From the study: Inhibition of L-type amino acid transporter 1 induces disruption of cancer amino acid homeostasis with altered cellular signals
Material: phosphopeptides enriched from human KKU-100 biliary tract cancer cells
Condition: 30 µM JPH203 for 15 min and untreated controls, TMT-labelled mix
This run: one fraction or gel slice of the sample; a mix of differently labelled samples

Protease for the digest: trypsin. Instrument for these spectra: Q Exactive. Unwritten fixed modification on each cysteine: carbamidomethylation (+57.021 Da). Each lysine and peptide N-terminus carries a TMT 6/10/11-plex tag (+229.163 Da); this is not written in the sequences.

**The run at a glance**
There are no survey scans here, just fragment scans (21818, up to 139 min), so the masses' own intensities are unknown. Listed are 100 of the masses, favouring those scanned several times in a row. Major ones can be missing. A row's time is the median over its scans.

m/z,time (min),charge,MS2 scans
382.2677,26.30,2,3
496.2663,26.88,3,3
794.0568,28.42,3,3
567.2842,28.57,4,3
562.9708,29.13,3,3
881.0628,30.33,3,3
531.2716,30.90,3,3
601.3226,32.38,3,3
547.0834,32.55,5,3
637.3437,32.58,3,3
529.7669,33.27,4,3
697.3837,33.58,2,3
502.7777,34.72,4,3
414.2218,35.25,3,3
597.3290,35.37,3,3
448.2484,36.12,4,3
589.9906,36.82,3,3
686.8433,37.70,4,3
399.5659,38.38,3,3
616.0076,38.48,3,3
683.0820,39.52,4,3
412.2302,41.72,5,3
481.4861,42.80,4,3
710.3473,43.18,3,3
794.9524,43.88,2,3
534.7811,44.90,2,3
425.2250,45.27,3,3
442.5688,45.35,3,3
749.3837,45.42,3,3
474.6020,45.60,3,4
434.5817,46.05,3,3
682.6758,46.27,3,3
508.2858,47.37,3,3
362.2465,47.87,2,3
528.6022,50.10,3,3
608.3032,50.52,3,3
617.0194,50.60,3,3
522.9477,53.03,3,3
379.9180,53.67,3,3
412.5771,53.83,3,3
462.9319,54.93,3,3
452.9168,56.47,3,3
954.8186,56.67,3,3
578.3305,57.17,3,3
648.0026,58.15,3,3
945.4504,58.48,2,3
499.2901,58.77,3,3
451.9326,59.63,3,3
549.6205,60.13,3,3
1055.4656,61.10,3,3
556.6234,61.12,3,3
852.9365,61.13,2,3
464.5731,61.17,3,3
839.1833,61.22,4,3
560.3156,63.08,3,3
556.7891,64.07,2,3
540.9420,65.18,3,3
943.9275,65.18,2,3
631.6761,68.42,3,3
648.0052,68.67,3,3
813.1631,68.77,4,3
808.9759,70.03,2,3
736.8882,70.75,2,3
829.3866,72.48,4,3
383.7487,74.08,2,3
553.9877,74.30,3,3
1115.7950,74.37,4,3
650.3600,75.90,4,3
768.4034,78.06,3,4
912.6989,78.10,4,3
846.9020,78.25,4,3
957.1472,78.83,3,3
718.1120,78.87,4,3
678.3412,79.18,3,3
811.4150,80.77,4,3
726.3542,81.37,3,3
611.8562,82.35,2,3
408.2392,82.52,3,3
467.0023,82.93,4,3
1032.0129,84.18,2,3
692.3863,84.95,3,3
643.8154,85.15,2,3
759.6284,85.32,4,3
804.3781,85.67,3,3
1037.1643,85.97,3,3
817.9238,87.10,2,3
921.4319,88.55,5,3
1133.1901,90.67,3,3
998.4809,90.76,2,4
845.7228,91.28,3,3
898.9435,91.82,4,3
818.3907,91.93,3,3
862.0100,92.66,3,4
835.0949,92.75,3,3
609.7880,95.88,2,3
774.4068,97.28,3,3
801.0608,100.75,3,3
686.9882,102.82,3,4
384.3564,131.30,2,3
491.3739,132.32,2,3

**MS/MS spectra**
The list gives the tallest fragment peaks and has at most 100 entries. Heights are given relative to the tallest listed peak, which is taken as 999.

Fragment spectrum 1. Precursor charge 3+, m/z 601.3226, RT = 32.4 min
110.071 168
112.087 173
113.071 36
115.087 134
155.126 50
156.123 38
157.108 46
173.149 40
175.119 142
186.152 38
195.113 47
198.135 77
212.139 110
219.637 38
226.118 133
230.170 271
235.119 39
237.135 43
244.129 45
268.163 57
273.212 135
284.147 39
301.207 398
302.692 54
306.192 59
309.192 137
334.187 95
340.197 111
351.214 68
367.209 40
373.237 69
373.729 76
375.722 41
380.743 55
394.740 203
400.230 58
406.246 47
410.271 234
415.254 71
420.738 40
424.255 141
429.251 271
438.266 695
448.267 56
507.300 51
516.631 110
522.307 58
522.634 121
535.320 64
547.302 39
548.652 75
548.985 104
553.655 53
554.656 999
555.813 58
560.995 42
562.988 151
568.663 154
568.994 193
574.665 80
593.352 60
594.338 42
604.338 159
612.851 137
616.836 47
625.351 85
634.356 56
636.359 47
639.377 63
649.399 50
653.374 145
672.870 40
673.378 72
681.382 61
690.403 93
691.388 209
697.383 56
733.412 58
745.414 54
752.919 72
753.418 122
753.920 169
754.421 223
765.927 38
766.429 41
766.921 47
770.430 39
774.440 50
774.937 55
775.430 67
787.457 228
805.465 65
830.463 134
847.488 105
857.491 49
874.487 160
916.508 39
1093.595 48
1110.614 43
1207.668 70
Peptide call: AHPPRS[+79.9663]PPPRPQR, 99%
Marked peaks: 438.27 b2, 301.21 b1, 230.17 cleaved tag, 429.25 b6-H3PO4^2+, 410.27 a2, 394.74 b5^2+, 568.99 parent-H3PO4^3+ isotope, 112.09 immonium R-NH3, 110.07 immonium H, 568.66 parent-H3PO4^3+, 175.12 y1, 273.21 a1, 830.46 y7-NH3, 847.49 y7, 673.38 int. PPPRPQ, 351.21 int. PPR, 535.32 b3, 400.23 y3, 733.41 y6-NH3, 268.16 b3^2+, 448.27 int. PPPR, 857.49 b6-H3PO4, 636.36 y5-NH3, 157.11 y1-H2O, 375.72 y6^2+, 367.21 y6-NH3^2+, 916.51 y8-H3PO4, 219.64 b2^2+

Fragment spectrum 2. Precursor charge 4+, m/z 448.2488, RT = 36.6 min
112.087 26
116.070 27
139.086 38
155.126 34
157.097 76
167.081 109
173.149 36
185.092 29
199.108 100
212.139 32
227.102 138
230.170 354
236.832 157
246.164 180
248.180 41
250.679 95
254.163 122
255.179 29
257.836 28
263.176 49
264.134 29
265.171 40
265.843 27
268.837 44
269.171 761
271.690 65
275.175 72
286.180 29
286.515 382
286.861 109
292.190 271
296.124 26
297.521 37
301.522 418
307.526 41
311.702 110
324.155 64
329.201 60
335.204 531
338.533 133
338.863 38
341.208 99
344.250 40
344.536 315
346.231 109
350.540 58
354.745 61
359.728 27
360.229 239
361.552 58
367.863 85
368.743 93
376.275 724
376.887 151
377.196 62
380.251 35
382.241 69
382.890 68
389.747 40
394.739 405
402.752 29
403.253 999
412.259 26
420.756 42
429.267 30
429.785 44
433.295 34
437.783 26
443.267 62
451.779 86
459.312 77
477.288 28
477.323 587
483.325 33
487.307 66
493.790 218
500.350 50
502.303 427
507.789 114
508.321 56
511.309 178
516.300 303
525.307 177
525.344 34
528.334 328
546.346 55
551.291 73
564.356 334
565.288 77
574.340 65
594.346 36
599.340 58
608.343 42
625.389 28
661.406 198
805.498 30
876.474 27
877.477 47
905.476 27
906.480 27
Peptide call: RRPPS[+79.9663]PEPSTK, 99%
Marked peaks: 403.25 b5-H3PO4^2+, 376.28 y1, 477.32 y2, 230.17 cleaved tag, 564.36 y3, 516.30 b7-H3PO4^2+, 360.23 b4-NH3^2+, 661.41 y4, 246.16 b4^3+, 311.70 b3-NH3^2+, 368.74 b4^2+, 451.78 b6-H3PO4^2+, 459.31 y2-H2O, 565.29 b7^2+, 271.69 b2^2+, 324.16 int. PEP, 377.20 b7^3+, 546.35 y3-H2O, 263.18 b2-NH3^2+, 608.34 b9-H3PO4^2+, 525.34 b2-NH3, 805.50 b5-H3PO4, 112.09 immonium R-NH3

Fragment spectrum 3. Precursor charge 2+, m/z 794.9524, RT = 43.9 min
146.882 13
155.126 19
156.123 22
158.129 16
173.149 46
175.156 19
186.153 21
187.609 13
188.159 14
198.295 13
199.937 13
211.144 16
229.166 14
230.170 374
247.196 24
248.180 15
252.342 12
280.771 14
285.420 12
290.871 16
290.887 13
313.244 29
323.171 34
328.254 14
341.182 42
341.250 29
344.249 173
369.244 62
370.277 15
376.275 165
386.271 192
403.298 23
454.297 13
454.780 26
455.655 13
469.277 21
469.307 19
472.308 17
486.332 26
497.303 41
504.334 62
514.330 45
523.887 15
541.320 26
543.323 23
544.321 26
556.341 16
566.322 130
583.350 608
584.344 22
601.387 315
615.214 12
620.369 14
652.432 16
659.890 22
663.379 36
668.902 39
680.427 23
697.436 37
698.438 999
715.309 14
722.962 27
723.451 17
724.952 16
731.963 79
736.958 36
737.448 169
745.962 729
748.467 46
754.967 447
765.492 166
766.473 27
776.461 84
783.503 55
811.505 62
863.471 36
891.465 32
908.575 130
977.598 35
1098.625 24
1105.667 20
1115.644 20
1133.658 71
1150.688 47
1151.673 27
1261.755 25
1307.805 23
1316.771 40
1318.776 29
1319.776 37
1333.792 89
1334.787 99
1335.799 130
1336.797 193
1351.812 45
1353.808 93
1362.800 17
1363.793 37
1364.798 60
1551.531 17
Peptide call: RQS[+79.9663]PLPPQK, 99%
Marked peaks: 698.44 y4, 745.96 parent-H3PO4^2+, 583.35 b3-H3PO4, 230.17 cleaved tag, 601.39 y3, 386.27 b1, 376.28 y1, 908.58 y6, 504.33 y2, 514.33 b2, 497.30 b2-NH3, 863.47 a5, 977.60 y7-H3PO4, 323.17 int. PPQ, 891.47 b5, 486.33 a2, 680.43 y4-H2O, 1115.64 b8-H3PO4, 211.14 int. PL

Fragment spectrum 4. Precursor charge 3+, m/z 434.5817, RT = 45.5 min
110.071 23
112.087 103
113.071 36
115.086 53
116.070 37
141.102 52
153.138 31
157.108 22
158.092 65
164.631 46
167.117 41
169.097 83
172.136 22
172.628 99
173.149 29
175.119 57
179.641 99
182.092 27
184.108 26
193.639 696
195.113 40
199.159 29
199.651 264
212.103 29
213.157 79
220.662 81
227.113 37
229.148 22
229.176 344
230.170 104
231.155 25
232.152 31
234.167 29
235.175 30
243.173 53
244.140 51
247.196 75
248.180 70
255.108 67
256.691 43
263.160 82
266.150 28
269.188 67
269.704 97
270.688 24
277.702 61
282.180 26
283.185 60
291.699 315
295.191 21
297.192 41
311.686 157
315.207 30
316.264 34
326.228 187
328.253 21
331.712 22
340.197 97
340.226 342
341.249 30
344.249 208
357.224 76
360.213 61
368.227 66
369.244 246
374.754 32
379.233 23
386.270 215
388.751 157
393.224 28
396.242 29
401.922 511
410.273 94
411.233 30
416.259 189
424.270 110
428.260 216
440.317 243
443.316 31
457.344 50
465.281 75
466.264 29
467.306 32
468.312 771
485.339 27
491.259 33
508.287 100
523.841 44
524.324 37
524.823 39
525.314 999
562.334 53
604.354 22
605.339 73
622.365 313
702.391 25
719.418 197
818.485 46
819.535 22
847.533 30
Peptide call: RVPPPALS[+79.9663]R, 99%
Marked peaks: 525.31 y5-H3PO4, 468.31 b2-NH3, 193.64 b1^2+, 401.92 parent-H3PO4^3+, 340.23 b4^2+, 291.70 b3^2+, 622.37 y6-H3PO4, 428.26 y4-H3PO4, 386.27 b1, 719.42 y7-H3PO4, 311.69 y6-H3PO4^2+, 388.75 b5^2+, 424.27 b6^2+, 230.17 cleaved tag, 112.09 immonium R-NH3, 169.10 int. PA, 263.16 y5-H3PO4^2+, 357.22 y3-H3PO4, 255.11 y4-NH3^2+, 158.09 y1-NH3, 360.21 y7-H3PO4^2+, 283.19 b3-NH3^2+, 175.12 y1, 243.17 b2^2+, 141.10 int. PA-CO, 244.14 y2-H3PO4, 457.34 a2, 818.49 y8-H3PO4, 167.12 int. PP-CO, 195.11 int. PP, 847.53 b6, 234.17 b2-H2O^2+, 266.15 int. PPA, 485.34 b2, 282.18 int. PAL, 379.23 int. PPAL, 157.11 y1-H2O, 331.71 b4-NH3^2+, 819.54 a6

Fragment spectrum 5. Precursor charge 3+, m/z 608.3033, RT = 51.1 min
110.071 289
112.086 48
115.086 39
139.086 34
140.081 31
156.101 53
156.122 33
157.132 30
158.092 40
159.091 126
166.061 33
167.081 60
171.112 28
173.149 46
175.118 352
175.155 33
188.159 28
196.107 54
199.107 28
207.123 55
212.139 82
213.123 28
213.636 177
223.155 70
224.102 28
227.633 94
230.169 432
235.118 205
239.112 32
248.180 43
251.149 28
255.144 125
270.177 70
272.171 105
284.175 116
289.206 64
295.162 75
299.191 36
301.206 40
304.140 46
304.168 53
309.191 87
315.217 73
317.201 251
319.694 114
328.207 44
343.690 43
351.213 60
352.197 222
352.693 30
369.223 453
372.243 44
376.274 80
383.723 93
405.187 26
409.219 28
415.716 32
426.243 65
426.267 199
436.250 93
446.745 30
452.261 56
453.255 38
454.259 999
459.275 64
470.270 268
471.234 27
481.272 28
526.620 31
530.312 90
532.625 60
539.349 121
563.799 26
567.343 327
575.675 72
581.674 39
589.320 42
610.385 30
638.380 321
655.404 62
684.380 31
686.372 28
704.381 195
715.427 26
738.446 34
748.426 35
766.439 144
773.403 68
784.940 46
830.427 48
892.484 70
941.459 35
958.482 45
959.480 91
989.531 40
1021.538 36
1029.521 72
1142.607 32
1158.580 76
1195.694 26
Peptide call: SHIAQWS[+79.9663]PHTPPR, 99%
Marked peaks: 454.26 b2, 369.22 y3, 230.17 cleaved tag, 175.12 y1, 567.34 b3, 638.38 b4, 110.07 immonium H, 470.27 y4, 317.20 b1, 352.20 y3-NH3, 235.12 int. PH, 426.27 a2, 704.38 y6, 766.44 b5, 159.09 immonium W, 255.14 y2-NH3, 539.35 a3, 284.18 b3^2+, 319.69 b4^2+, 272.17 y2, 227.63 b2^2+, 436.25 b2-H2O, 383.72 b5^2+, 959.48 y8-H3PO4, 1158.58 y10-H3PO4, 295.16 y5-H2O^2+, 223.16 int. HI-CO, 773.40 y7-H3PO4, 289.21 a1, 351.21 y3-H2O, 452.26 y4-H2O, 207.12 int. PH-CO, 304.17 y5^2+, 112.09 immonium R-NH3, 343.69 y6-H2O^2+, 589.32 y5-H2O, 158.09 y1-NH3, 1021.54 b7-H3PO4, 748.43 b5-H2O, 738.45 a5, 239.11 int. HT, 352.69 y6^2+, 610.39 a4, 199.11 int. TP, 686.37 y6-H2O, 171.11 int. TP-CO, 251.15 int. HI

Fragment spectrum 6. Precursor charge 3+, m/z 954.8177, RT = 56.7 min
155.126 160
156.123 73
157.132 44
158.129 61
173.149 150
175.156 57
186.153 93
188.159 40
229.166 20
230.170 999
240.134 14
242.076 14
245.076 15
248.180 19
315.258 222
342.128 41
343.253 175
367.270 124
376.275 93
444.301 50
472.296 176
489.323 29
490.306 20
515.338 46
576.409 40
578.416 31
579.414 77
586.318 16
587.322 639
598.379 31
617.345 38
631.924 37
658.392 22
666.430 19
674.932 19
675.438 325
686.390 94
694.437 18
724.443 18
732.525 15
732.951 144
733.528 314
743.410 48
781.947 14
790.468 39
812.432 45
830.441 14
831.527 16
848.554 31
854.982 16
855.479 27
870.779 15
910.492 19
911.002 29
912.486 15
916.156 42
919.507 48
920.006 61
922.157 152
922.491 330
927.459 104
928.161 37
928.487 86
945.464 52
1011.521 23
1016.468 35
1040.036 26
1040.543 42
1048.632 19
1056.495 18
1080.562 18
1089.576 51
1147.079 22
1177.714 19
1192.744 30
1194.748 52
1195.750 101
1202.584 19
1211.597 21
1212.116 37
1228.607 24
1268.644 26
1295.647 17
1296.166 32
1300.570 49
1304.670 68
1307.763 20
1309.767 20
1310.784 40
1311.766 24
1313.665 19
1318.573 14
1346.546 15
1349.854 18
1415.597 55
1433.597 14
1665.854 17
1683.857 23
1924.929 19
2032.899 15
Peptide call: IEDVGS[+79.9663]DEEDDSGKDKK, 99%
Marked peaks: 230.17 cleaved tag, 587.32 b3, 922.49 parent-H3PO4^3+ isotope, 675.44 y6^2+, 733.53 y2, 315.26 a1, 472.30 b2, 343.25 b1, 922.16 parent-H3PO4^3+, 732.95 y7^2+, 367.27 y2^2+, 927.46 b7-H3PO4, 686.39 b4, 376.28 y1, 920.01 y10^2+ isotope, 1415.60 b11-H3PO4, 1089.58 y14-H3PO4^2+, 444.30 a2, 1300.57 b10-H3PO4, 919.51 y10^2+, 743.41 b5, 812.43 b6-H3PO4, 1040.54 y13-H3PO4^2+ isotope, 790.47 y8^2+, 617.35 int. DSGK, 631.92 y5^2+, 1016.47 b15-H3PO4^2+, 848.55 y3, 911.00 y10-NH3^2+, 855.48 y9^2+ isotope, 1040.04 y13-H3PO4^2+, 1011.52 y12-H3PO4^2+, 1147.08 y15-H3PO4^2+, 658.39 a4, 666.43 y6-H2O^2+, 1056.50 b8-H3PO4, 724.44 y7-NH3^2+, 831.53 y3-NH3, 854.98 y9^2+, 245.08 int. ED, 781.95 y8-NH3^2+

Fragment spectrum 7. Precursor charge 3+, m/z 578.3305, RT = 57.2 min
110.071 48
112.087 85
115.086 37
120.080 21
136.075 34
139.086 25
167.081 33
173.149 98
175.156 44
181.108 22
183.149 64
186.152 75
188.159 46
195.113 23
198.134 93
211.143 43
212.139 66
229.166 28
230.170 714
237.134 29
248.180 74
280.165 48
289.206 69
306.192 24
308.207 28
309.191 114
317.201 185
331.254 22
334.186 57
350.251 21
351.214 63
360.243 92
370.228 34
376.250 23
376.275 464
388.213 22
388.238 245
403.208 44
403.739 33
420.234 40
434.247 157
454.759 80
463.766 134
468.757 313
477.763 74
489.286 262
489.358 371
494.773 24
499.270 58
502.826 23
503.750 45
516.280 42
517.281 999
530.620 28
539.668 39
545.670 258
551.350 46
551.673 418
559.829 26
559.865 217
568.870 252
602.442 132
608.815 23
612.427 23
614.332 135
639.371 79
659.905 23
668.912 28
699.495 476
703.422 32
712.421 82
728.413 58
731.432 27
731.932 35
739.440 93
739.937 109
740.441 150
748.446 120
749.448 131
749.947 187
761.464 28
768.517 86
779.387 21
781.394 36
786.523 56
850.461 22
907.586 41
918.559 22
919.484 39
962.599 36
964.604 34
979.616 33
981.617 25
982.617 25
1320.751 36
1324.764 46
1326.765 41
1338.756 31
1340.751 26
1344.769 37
Peptide call: SAEPPRS[+79.9663]PLLK, 99%
Marked peaks: 517.28 b3, 230.17 cleaved tag, 699.50 y4, 376.28 y1, 489.36 y2, 468.76 b7-H3PO4^2+, 489.29 a3, 545.67 parent-H3PO4^3+, 388.24 b2, 559.87 y8-H3PO4^2+, 317.20 b1, 434.25 b6^2+, 614.33 b4, 602.44 y3, 360.24 a2, 768.52 y5-H3PO4, 112.09 immonium R-NH3, 289.21 a1, 183.15 int. PL-CO, 351.21 int. PPR, 499.27 b3-H2O, 211.14 int. PL, 370.23 b2-H2O, 659.91 y10-H3PO4^2+, 195.11 int. PP, 850.46 b6-NH3, 350.25 y4^2+

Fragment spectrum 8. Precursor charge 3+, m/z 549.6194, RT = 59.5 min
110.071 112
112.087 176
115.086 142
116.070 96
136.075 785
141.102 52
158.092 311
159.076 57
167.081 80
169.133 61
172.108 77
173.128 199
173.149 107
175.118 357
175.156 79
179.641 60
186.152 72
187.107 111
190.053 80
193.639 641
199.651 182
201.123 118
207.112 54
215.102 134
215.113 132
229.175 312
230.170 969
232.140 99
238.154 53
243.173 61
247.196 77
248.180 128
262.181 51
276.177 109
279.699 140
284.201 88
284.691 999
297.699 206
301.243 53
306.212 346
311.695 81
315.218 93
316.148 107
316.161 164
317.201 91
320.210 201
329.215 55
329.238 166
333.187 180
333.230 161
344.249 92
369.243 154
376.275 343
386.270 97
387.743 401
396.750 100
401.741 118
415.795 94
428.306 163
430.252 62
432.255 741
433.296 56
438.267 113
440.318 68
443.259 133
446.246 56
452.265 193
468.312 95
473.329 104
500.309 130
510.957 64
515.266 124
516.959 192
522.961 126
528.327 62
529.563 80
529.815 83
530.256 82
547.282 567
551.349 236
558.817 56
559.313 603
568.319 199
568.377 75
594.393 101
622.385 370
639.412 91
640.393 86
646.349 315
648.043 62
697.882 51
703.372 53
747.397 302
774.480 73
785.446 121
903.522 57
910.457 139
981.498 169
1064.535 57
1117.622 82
Peptide call: RVT[+79.9663]AYTVDVTGR, 99%
Marked peaks: 284.69 b3-H3PO4^2+, 230.17 cleaved tag, 136.08 immonium Y, 432.26 y4, 193.64 b1^2+, 559.31 b8-H3PO4^2+, 547.28 y5, 175.12 y1, 646.35 y6, 158.09 y1-NH3, 747.40 y7, 320.21 b4-H3PO4^2+, 173.13 int. TV-CO, 452.27 b6-H3PO4^2+, 516.96 parent-H3PO4^3+, 333.19 y3, 112.09 immonium R-NH3, 981.50 y9, 316.16 y3-NH3, 910.46 y8, 215.10 int. VD, 215.11 y2-NH3, 201.12 int. TV, 401.74 b5-H3PO4^2+, 187.11 int. VD-CO, 316.15 int. TVD, 232.14 y2, 386.27 b1, 468.31 b2-NH3, 639.41 b4-H3PO4, 1117.62 b8-H3PO4, 530.26 y5-NH3, 568.38 b3-H3PO4, 243.17 b2^2+, 1064.54 y10-H3PO4, 159.08 int. TG, 903.52 b6-H3PO4

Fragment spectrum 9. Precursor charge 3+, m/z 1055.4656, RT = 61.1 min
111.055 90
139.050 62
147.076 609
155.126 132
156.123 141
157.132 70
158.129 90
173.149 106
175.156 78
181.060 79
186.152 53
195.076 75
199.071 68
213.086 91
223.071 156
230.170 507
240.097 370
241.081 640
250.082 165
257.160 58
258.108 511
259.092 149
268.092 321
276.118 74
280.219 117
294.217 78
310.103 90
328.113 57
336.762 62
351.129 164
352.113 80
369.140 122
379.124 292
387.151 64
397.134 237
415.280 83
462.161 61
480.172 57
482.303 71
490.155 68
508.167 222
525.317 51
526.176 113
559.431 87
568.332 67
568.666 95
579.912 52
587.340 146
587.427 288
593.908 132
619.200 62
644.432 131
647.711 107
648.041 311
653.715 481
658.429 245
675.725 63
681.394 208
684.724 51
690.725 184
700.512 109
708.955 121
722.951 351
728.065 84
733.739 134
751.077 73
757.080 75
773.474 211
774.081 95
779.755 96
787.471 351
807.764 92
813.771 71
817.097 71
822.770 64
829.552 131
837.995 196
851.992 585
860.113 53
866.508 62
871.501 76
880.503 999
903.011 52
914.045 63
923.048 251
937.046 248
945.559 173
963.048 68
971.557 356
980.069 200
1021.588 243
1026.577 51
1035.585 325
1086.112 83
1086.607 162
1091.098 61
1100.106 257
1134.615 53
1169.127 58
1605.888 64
Peptide call: KLEKEEEEGIS[+79.9663]QES[+79.9663]S[+79.9663]EEEQ, 99%
Marked peaks: 880.50 b9^2+, 147.08 y1, 851.99 b8^2+, 258.11 y2-H2O, 230.17 cleaved tag, 971.56 b11-H3PO4^2+, 722.95 b6^2+, 787.47 b7^2+, 1035.59 b12-H3PO4^2+, 587.43 b1, 1100.11 b13-H3PO4^2+, 937.05 b10^2+, 658.43 b5^2+, 259.09 y2-NH3, 593.91 b4^2+, 829.55 b3, 700.51 b2, 559.43 a1, 415.28 b3^2+, 294.22 b1^2+, 871.50 b9-H2O^2+, 276.12 y2, 387.15 y3-H2O

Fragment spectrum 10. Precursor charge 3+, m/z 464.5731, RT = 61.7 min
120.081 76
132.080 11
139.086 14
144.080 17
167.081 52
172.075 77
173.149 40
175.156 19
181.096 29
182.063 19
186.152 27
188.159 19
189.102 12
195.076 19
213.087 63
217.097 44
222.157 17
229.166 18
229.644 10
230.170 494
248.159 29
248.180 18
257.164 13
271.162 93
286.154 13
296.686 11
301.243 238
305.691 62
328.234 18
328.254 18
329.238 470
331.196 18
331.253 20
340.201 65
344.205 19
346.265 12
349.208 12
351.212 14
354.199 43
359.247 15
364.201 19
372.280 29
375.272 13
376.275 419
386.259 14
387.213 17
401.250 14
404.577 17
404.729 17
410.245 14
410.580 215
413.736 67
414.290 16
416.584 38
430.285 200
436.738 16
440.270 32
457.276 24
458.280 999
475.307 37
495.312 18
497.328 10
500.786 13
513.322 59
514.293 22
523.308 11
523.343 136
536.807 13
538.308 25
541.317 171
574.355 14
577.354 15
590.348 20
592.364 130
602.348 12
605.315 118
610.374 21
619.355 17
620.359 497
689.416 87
Peptide call: VEM[+15.9949]PS[+79.9663]FK, 99%
Marked peaks: 458.28 b2, 230.17 cleaved tag, 329.24 b1, 376.28 y1, 301.24 a1, 430.29 a2, 541.32 b3-CH4SO, 523.34 y2, 592.36 y3-H3PO4, 605.32 b3, 689.42 y4-H3PO4, 120.08 immonium F, 440.27 b2-H2O, 359.25 y1-NH3, 296.69 y3-H3PO4^2+

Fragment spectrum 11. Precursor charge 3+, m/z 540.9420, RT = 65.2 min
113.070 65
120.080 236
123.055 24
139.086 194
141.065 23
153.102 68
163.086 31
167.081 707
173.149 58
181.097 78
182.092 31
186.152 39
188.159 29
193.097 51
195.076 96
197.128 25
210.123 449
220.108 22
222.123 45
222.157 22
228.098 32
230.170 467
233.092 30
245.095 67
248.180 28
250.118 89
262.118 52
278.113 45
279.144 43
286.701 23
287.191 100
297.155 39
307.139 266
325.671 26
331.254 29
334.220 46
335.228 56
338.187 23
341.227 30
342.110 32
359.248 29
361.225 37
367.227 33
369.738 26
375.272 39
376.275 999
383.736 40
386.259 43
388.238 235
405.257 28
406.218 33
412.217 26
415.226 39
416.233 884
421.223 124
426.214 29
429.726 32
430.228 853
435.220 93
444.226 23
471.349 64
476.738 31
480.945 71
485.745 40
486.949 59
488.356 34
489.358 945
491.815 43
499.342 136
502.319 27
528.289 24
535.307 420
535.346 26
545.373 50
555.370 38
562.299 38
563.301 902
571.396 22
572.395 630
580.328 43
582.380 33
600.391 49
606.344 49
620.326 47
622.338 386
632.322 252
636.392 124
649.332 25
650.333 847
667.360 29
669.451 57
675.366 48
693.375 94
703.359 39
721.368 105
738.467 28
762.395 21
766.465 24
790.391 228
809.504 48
Peptide call: GEFSAS[+79.9663]PM[+15.9949]LK, 99%
Marked peaks: 376.28 y1, 489.36 y2, 563.30 b3, 416.23 b2, 650.33 b4, 572.40 y3-CH4SO, 230.17 cleaved tag, 535.31 a3, 622.34 a4, 632.32 b4-H2O, 120.08 immonium F, 388.24 a2, 790.39 b6-H3PO4, 636.39 y3, 721.37 b5, 287.19 b1, 693.38 a5, 245.10 int. PM[+15.9949], 471.35 y2-H2O, 669.45 y4-CH4SO, 335.23 y4-CH4SO^2+, 703.36 b5-H2O, 367.23 y4^2+, 359.25 y1-NH3

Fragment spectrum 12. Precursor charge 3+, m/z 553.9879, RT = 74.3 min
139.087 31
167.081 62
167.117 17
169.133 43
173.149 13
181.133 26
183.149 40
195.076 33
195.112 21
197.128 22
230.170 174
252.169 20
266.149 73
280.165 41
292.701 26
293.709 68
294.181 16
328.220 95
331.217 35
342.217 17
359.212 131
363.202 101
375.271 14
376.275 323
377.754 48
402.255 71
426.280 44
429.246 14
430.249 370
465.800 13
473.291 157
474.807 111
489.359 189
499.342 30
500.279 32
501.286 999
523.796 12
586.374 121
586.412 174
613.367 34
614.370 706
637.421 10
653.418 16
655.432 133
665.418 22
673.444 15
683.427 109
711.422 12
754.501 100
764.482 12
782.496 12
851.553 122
Peptide call: EAALPPVS[+79.9663]PLK, 99%
Marked peaks: 501.29 b3, 614.37 b4, 430.25 b2, 376.28 y1, 489.36 y2, 586.41 y3, 230.17 cleaved tag, 473.29 a3, 655.43 y4-H3PO4, 359.21 b1, 851.55 y6-H3PO4, 586.37 a4, 474.81 y7-H3PO4^2+, 683.43 a5, 754.50 y5-H3PO4, 328.22 y4-H3PO4^2+, 402.26 a2, 293.71 y3^2+, 377.75 y5-H3PO4^2+, 426.28 y6-H3PO4^2+, 169.13 int. PV-CO, 331.22 a1, 197.13 int. PV, 195.11 int. PP, 167.12 int. PP-CO, 294.18 int. PPV, 711.42 b5, 523.80 y7^2+

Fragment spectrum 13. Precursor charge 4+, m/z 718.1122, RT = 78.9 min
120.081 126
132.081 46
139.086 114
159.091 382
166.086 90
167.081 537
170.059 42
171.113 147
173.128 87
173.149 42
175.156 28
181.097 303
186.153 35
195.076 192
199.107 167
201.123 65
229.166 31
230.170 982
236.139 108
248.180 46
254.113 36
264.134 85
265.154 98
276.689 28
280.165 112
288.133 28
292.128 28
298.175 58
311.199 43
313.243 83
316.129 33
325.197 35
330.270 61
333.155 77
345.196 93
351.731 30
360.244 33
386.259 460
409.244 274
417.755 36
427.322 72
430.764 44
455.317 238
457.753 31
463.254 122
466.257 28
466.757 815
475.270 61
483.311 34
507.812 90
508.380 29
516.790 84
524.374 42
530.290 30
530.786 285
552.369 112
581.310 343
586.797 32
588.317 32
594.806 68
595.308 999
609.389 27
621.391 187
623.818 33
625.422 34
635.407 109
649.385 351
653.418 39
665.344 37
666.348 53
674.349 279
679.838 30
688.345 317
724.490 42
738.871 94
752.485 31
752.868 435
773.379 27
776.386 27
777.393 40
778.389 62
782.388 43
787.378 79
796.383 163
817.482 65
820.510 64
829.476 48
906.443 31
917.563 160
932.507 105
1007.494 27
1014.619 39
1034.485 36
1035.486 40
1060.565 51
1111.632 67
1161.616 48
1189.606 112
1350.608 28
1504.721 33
Peptide call: DKDDQEWESPS[+79.9663]PPKPTVF, 70%; DKDDQEWES[+79.9663]PSPPKPTVF, 30%
The peaks do not settle the modification site.
Marked peaks for the leading candidate: 595.31 b6^2+, 230.17 cleaved tag, 466.76 b4^2+, 752.87 b8^2+, 159.09 immonium W, 688.35 b7^2+, 181.10 int. PT-H2O, 530.79 b5^2+, 674.35 y10-H2O^2+, 409.24 b3^2+, 455.32 int. PK, 199.11 int. PT, 796.38 b9^2+, 917.56 y6, 171.11 int. PT-CO, 120.08 immonium F, 463.25 y4, 1189.61 b6, 280.17 int. PTV-H2O, 552.37 int. PPK, 932.51 b4, 265.15 y2, 738.87 y11-H2O^2+, 345.20 b1, 507.81 y7^2+, 166.09 y1, 173.13 int. TV-CO, 787.38 b9-H2O^2+, 427.32 int. PK-CO, 201.12 int. TV, 817.48 b3, 820.51 y5, 298.18 int. PTV, 1060.57 b5, 1161.62 a6, 1014.62 y7, 653.42 int. PKPT, 1504.72 b8, 316.13 int. EW, 586.80 b6-NH3^2+, 588.32 int. KDD, 457.75 b4-H2O^2+, 752.49 int. PKPTV, 679.84 b7-NH3^2+, 351.73 b2^2+, 288.13 int. EW-CO

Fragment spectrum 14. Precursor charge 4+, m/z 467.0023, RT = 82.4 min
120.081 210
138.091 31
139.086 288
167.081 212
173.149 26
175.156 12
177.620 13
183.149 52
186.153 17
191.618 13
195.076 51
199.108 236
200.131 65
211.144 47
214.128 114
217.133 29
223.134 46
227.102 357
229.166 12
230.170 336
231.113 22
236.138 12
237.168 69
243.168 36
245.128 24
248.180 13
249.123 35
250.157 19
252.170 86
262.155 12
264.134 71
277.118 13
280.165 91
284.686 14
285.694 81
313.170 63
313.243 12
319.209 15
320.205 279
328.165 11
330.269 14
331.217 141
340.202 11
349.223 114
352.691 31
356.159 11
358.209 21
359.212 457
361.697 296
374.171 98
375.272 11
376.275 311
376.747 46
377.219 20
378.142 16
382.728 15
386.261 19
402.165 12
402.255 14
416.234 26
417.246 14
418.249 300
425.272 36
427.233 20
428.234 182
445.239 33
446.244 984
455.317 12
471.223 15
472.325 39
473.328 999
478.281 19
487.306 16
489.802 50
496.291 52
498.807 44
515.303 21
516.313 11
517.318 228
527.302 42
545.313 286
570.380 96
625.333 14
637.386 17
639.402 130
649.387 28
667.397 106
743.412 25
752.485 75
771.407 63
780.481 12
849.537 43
Peptide call: ESVPEFPLS[+79.9663]PPK, 99%
Marked peaks: 473.33 y2, 446.24 b2, 359.21 b1, 227.10 int. PE, 230.17 cleaved tag, 376.28 y1, 418.25 a2, 545.31 b3, 320.21 y4-H3PO4^2+, 199.11 int. PE-CO, 517.32 a3, 120.08 immonium F, 428.23 b2-H2O, 331.22 a1, 639.40 y4-H3PO4, 374.17 int. PEF, 570.38 y3, 285.69 y3^2+, 752.49 y5-H3PO4, 237.17 y2^2+, 771.41 b5, 183.15 int. PL-CO, 211.14 int. PL, 376.75 y5-H3PO4^2+, 498.81 y7-H3PO4^2+, 849.54 y6-H3PO4, 527.30 b3-H2O, 425.27 y6-H3PO4^2+, 249.12 int. EF-CO, 217.13 int. FP-CO, 743.41 a5, 245.13 int. FP, 358.21 int. FPL, 378.14 int. PLS[+79.9663], 471.22 int. PEFP, 277.12 int. EF, 455.32 y2-H2O, 356.16 int. PEF-H2O

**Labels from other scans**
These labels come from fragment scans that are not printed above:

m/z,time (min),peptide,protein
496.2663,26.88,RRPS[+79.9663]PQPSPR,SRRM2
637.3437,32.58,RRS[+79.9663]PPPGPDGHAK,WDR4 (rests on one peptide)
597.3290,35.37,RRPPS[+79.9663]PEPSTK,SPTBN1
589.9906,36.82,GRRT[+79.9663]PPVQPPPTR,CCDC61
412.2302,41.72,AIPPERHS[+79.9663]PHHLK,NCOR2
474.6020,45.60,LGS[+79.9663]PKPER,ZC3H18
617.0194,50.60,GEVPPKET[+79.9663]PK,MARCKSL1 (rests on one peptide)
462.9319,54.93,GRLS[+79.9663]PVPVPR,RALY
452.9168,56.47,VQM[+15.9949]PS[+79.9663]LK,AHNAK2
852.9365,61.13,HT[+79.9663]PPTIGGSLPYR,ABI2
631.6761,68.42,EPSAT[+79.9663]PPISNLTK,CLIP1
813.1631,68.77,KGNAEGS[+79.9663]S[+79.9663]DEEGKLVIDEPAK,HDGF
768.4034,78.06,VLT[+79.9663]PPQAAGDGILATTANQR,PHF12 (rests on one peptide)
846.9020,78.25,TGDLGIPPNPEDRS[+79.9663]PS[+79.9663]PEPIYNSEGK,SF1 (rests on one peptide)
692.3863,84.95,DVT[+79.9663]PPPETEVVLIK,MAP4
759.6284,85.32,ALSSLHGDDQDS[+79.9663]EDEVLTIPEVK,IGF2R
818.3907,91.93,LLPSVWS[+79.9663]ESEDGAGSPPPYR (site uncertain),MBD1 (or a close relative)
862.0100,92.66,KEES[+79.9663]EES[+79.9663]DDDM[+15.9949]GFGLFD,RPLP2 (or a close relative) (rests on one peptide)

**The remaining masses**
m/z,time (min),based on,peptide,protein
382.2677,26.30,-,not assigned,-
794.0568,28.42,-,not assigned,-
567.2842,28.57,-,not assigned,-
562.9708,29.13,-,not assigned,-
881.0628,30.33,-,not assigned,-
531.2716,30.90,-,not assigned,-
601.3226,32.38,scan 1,AHPPRS[+79.9663]PPPRPQR,LRFN4
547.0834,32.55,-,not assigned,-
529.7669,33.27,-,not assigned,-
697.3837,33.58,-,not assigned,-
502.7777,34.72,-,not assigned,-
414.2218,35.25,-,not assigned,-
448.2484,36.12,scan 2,RRPPS[+79.9663]PEPSTK,SPTBN1
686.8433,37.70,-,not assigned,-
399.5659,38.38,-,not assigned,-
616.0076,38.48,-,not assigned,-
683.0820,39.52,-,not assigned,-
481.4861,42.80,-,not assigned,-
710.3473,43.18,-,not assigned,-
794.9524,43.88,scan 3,RQS[+79.9663]PLPPQK,SET
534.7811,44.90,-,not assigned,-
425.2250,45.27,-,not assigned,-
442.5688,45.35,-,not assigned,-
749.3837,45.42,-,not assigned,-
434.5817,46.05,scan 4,RVPPPALS[+79.9663]R,EIF3A
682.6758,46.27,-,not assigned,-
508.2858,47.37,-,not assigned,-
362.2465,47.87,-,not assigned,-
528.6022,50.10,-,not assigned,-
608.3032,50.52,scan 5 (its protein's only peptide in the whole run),SHIAQWS[+79.9663]PHTPPR,IL6ST (rests on one peptide)
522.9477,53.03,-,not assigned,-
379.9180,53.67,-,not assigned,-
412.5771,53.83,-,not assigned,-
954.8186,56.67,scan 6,IEDVGS[+79.9663]DEEDDSGKDKK,HSP90AB1 (or a close relative)
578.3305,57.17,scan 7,SAEPPRS[+79.9663]PLLK,MAST2 (or a close relative)
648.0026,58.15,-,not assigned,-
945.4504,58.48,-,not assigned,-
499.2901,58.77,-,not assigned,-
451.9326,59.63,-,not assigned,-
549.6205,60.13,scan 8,RVT[+79.9663]AYTVDVTGR,AHNAK
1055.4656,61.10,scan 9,KLEKEEEEGIS[+79.9663]QES[+79.9663]S[+79.9663]EEEQ,HMGA1
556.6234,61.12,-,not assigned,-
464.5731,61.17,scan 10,VEM[+15.9949]PS[+79.9663]FK,AHNAK2
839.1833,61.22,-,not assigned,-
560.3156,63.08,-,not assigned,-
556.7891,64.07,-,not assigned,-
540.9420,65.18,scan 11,GEFSAS[+79.9663]PM[+15.9949]LK,SRRM2
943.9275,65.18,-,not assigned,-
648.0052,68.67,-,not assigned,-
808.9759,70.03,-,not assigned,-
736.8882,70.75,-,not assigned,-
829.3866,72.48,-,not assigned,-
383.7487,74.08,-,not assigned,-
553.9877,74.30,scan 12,EAALPPVS[+79.9663]PLK,EIF4G1
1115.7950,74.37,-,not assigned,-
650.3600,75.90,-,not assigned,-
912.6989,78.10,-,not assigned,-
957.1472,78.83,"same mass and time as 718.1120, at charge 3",DKDDQEWESPS[+79.9663]PPKPTVF (site uncertain),DAP
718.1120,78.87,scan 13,DKDDQEWESPS[+79.9663]PPKPTVF (site uncertain),DAP
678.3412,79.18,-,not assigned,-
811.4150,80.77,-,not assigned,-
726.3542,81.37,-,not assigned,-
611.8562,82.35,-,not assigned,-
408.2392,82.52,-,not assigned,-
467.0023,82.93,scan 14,ESVPEFPLS[+79.9663]PPK,STMN1
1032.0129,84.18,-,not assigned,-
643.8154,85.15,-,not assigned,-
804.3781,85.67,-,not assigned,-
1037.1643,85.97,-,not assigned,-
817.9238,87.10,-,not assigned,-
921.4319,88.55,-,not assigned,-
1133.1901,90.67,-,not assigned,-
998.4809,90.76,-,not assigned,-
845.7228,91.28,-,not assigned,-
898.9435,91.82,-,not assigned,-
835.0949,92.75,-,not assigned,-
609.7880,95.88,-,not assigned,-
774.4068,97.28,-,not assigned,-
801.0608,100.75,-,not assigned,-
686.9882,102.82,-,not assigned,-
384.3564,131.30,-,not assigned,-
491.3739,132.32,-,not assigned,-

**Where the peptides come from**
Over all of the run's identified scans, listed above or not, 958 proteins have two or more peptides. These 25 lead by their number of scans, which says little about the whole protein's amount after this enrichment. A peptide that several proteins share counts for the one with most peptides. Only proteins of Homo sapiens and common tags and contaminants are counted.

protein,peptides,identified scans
"Serine/arginine repetitive matrix protein 2 (SRRM2, Q9UQ35)",62,189
"Serine/arginine repetitive matrix protein 1 (SRRM1, Q8IYB3)",32,125
"Nuclear ubiquitous casein and cyclin-dependent kinase substrate 1 (NUCKS1, Q9H1E3)",9,68
"Microtubule-associated protein 4 (MAP4, P27816)",16,66
"Stathmin (STMN1, P16949)",5,65
"Thyroid hormone receptor-associated protein 3 (THRAP3, Q9Y2W1)",18,62
"Proliferation marker protein Ki-67 (MKI67, P46013)",36,61
"TP53-binding protein 1 (TP53BP1, Q12888)",19,58
"Histone H1.3 (H1-3, P16402)",2,54
"Ataxin-2-like protein (ATXN2L, Q8WWM7)",7,51
"Bcl-2-associated transcription factor 1 (BCLAF1, Q9NYF8)",18,47
"Eukaryotic translation initiation factor 4E-binding protein 1 (EIF4EBP1, Q13541)",7,46
"Treacle protein (TCOF1, Q13428)",15,43
"Neuroblast differentiation-associated protein AHNAK (AHNAK, Q09666)",21,40
"Histone H1.4 (H1-4, P10412)",3,38
"Eukaryotic translation initiation factor 5B (EIF5B, O60841)",7,36
"Protein AHNAK2 (AHNAK2, Q8IVF2)",18,34
"Nuclear receptor corepressor 2 (NCOR2, Q9Y618)",16,34
"La-related protein 1 (LARP1, Q6PKG0)",11,34
"Keratin, type II cytoskeletal 8 (KRT8, P05787)",11,34
"182 kDa tankyrase-1-binding protein (TNKS1BP1, Q9C0C2)",15,31
"Zinc finger CCCH domain-containing protein 13 (ZC3H13, Q5T200)",13,30
"Palmitoyltransferase ZDHHC5 (ZDHHC5, Q9C0B5)",11,30
"Cyclin-dependent kinase 12 (CDK12, Q9NYV4)",10,30
"Ribosomal L1 domain-containing protein 1 (RSL1D1, O76021)",9,30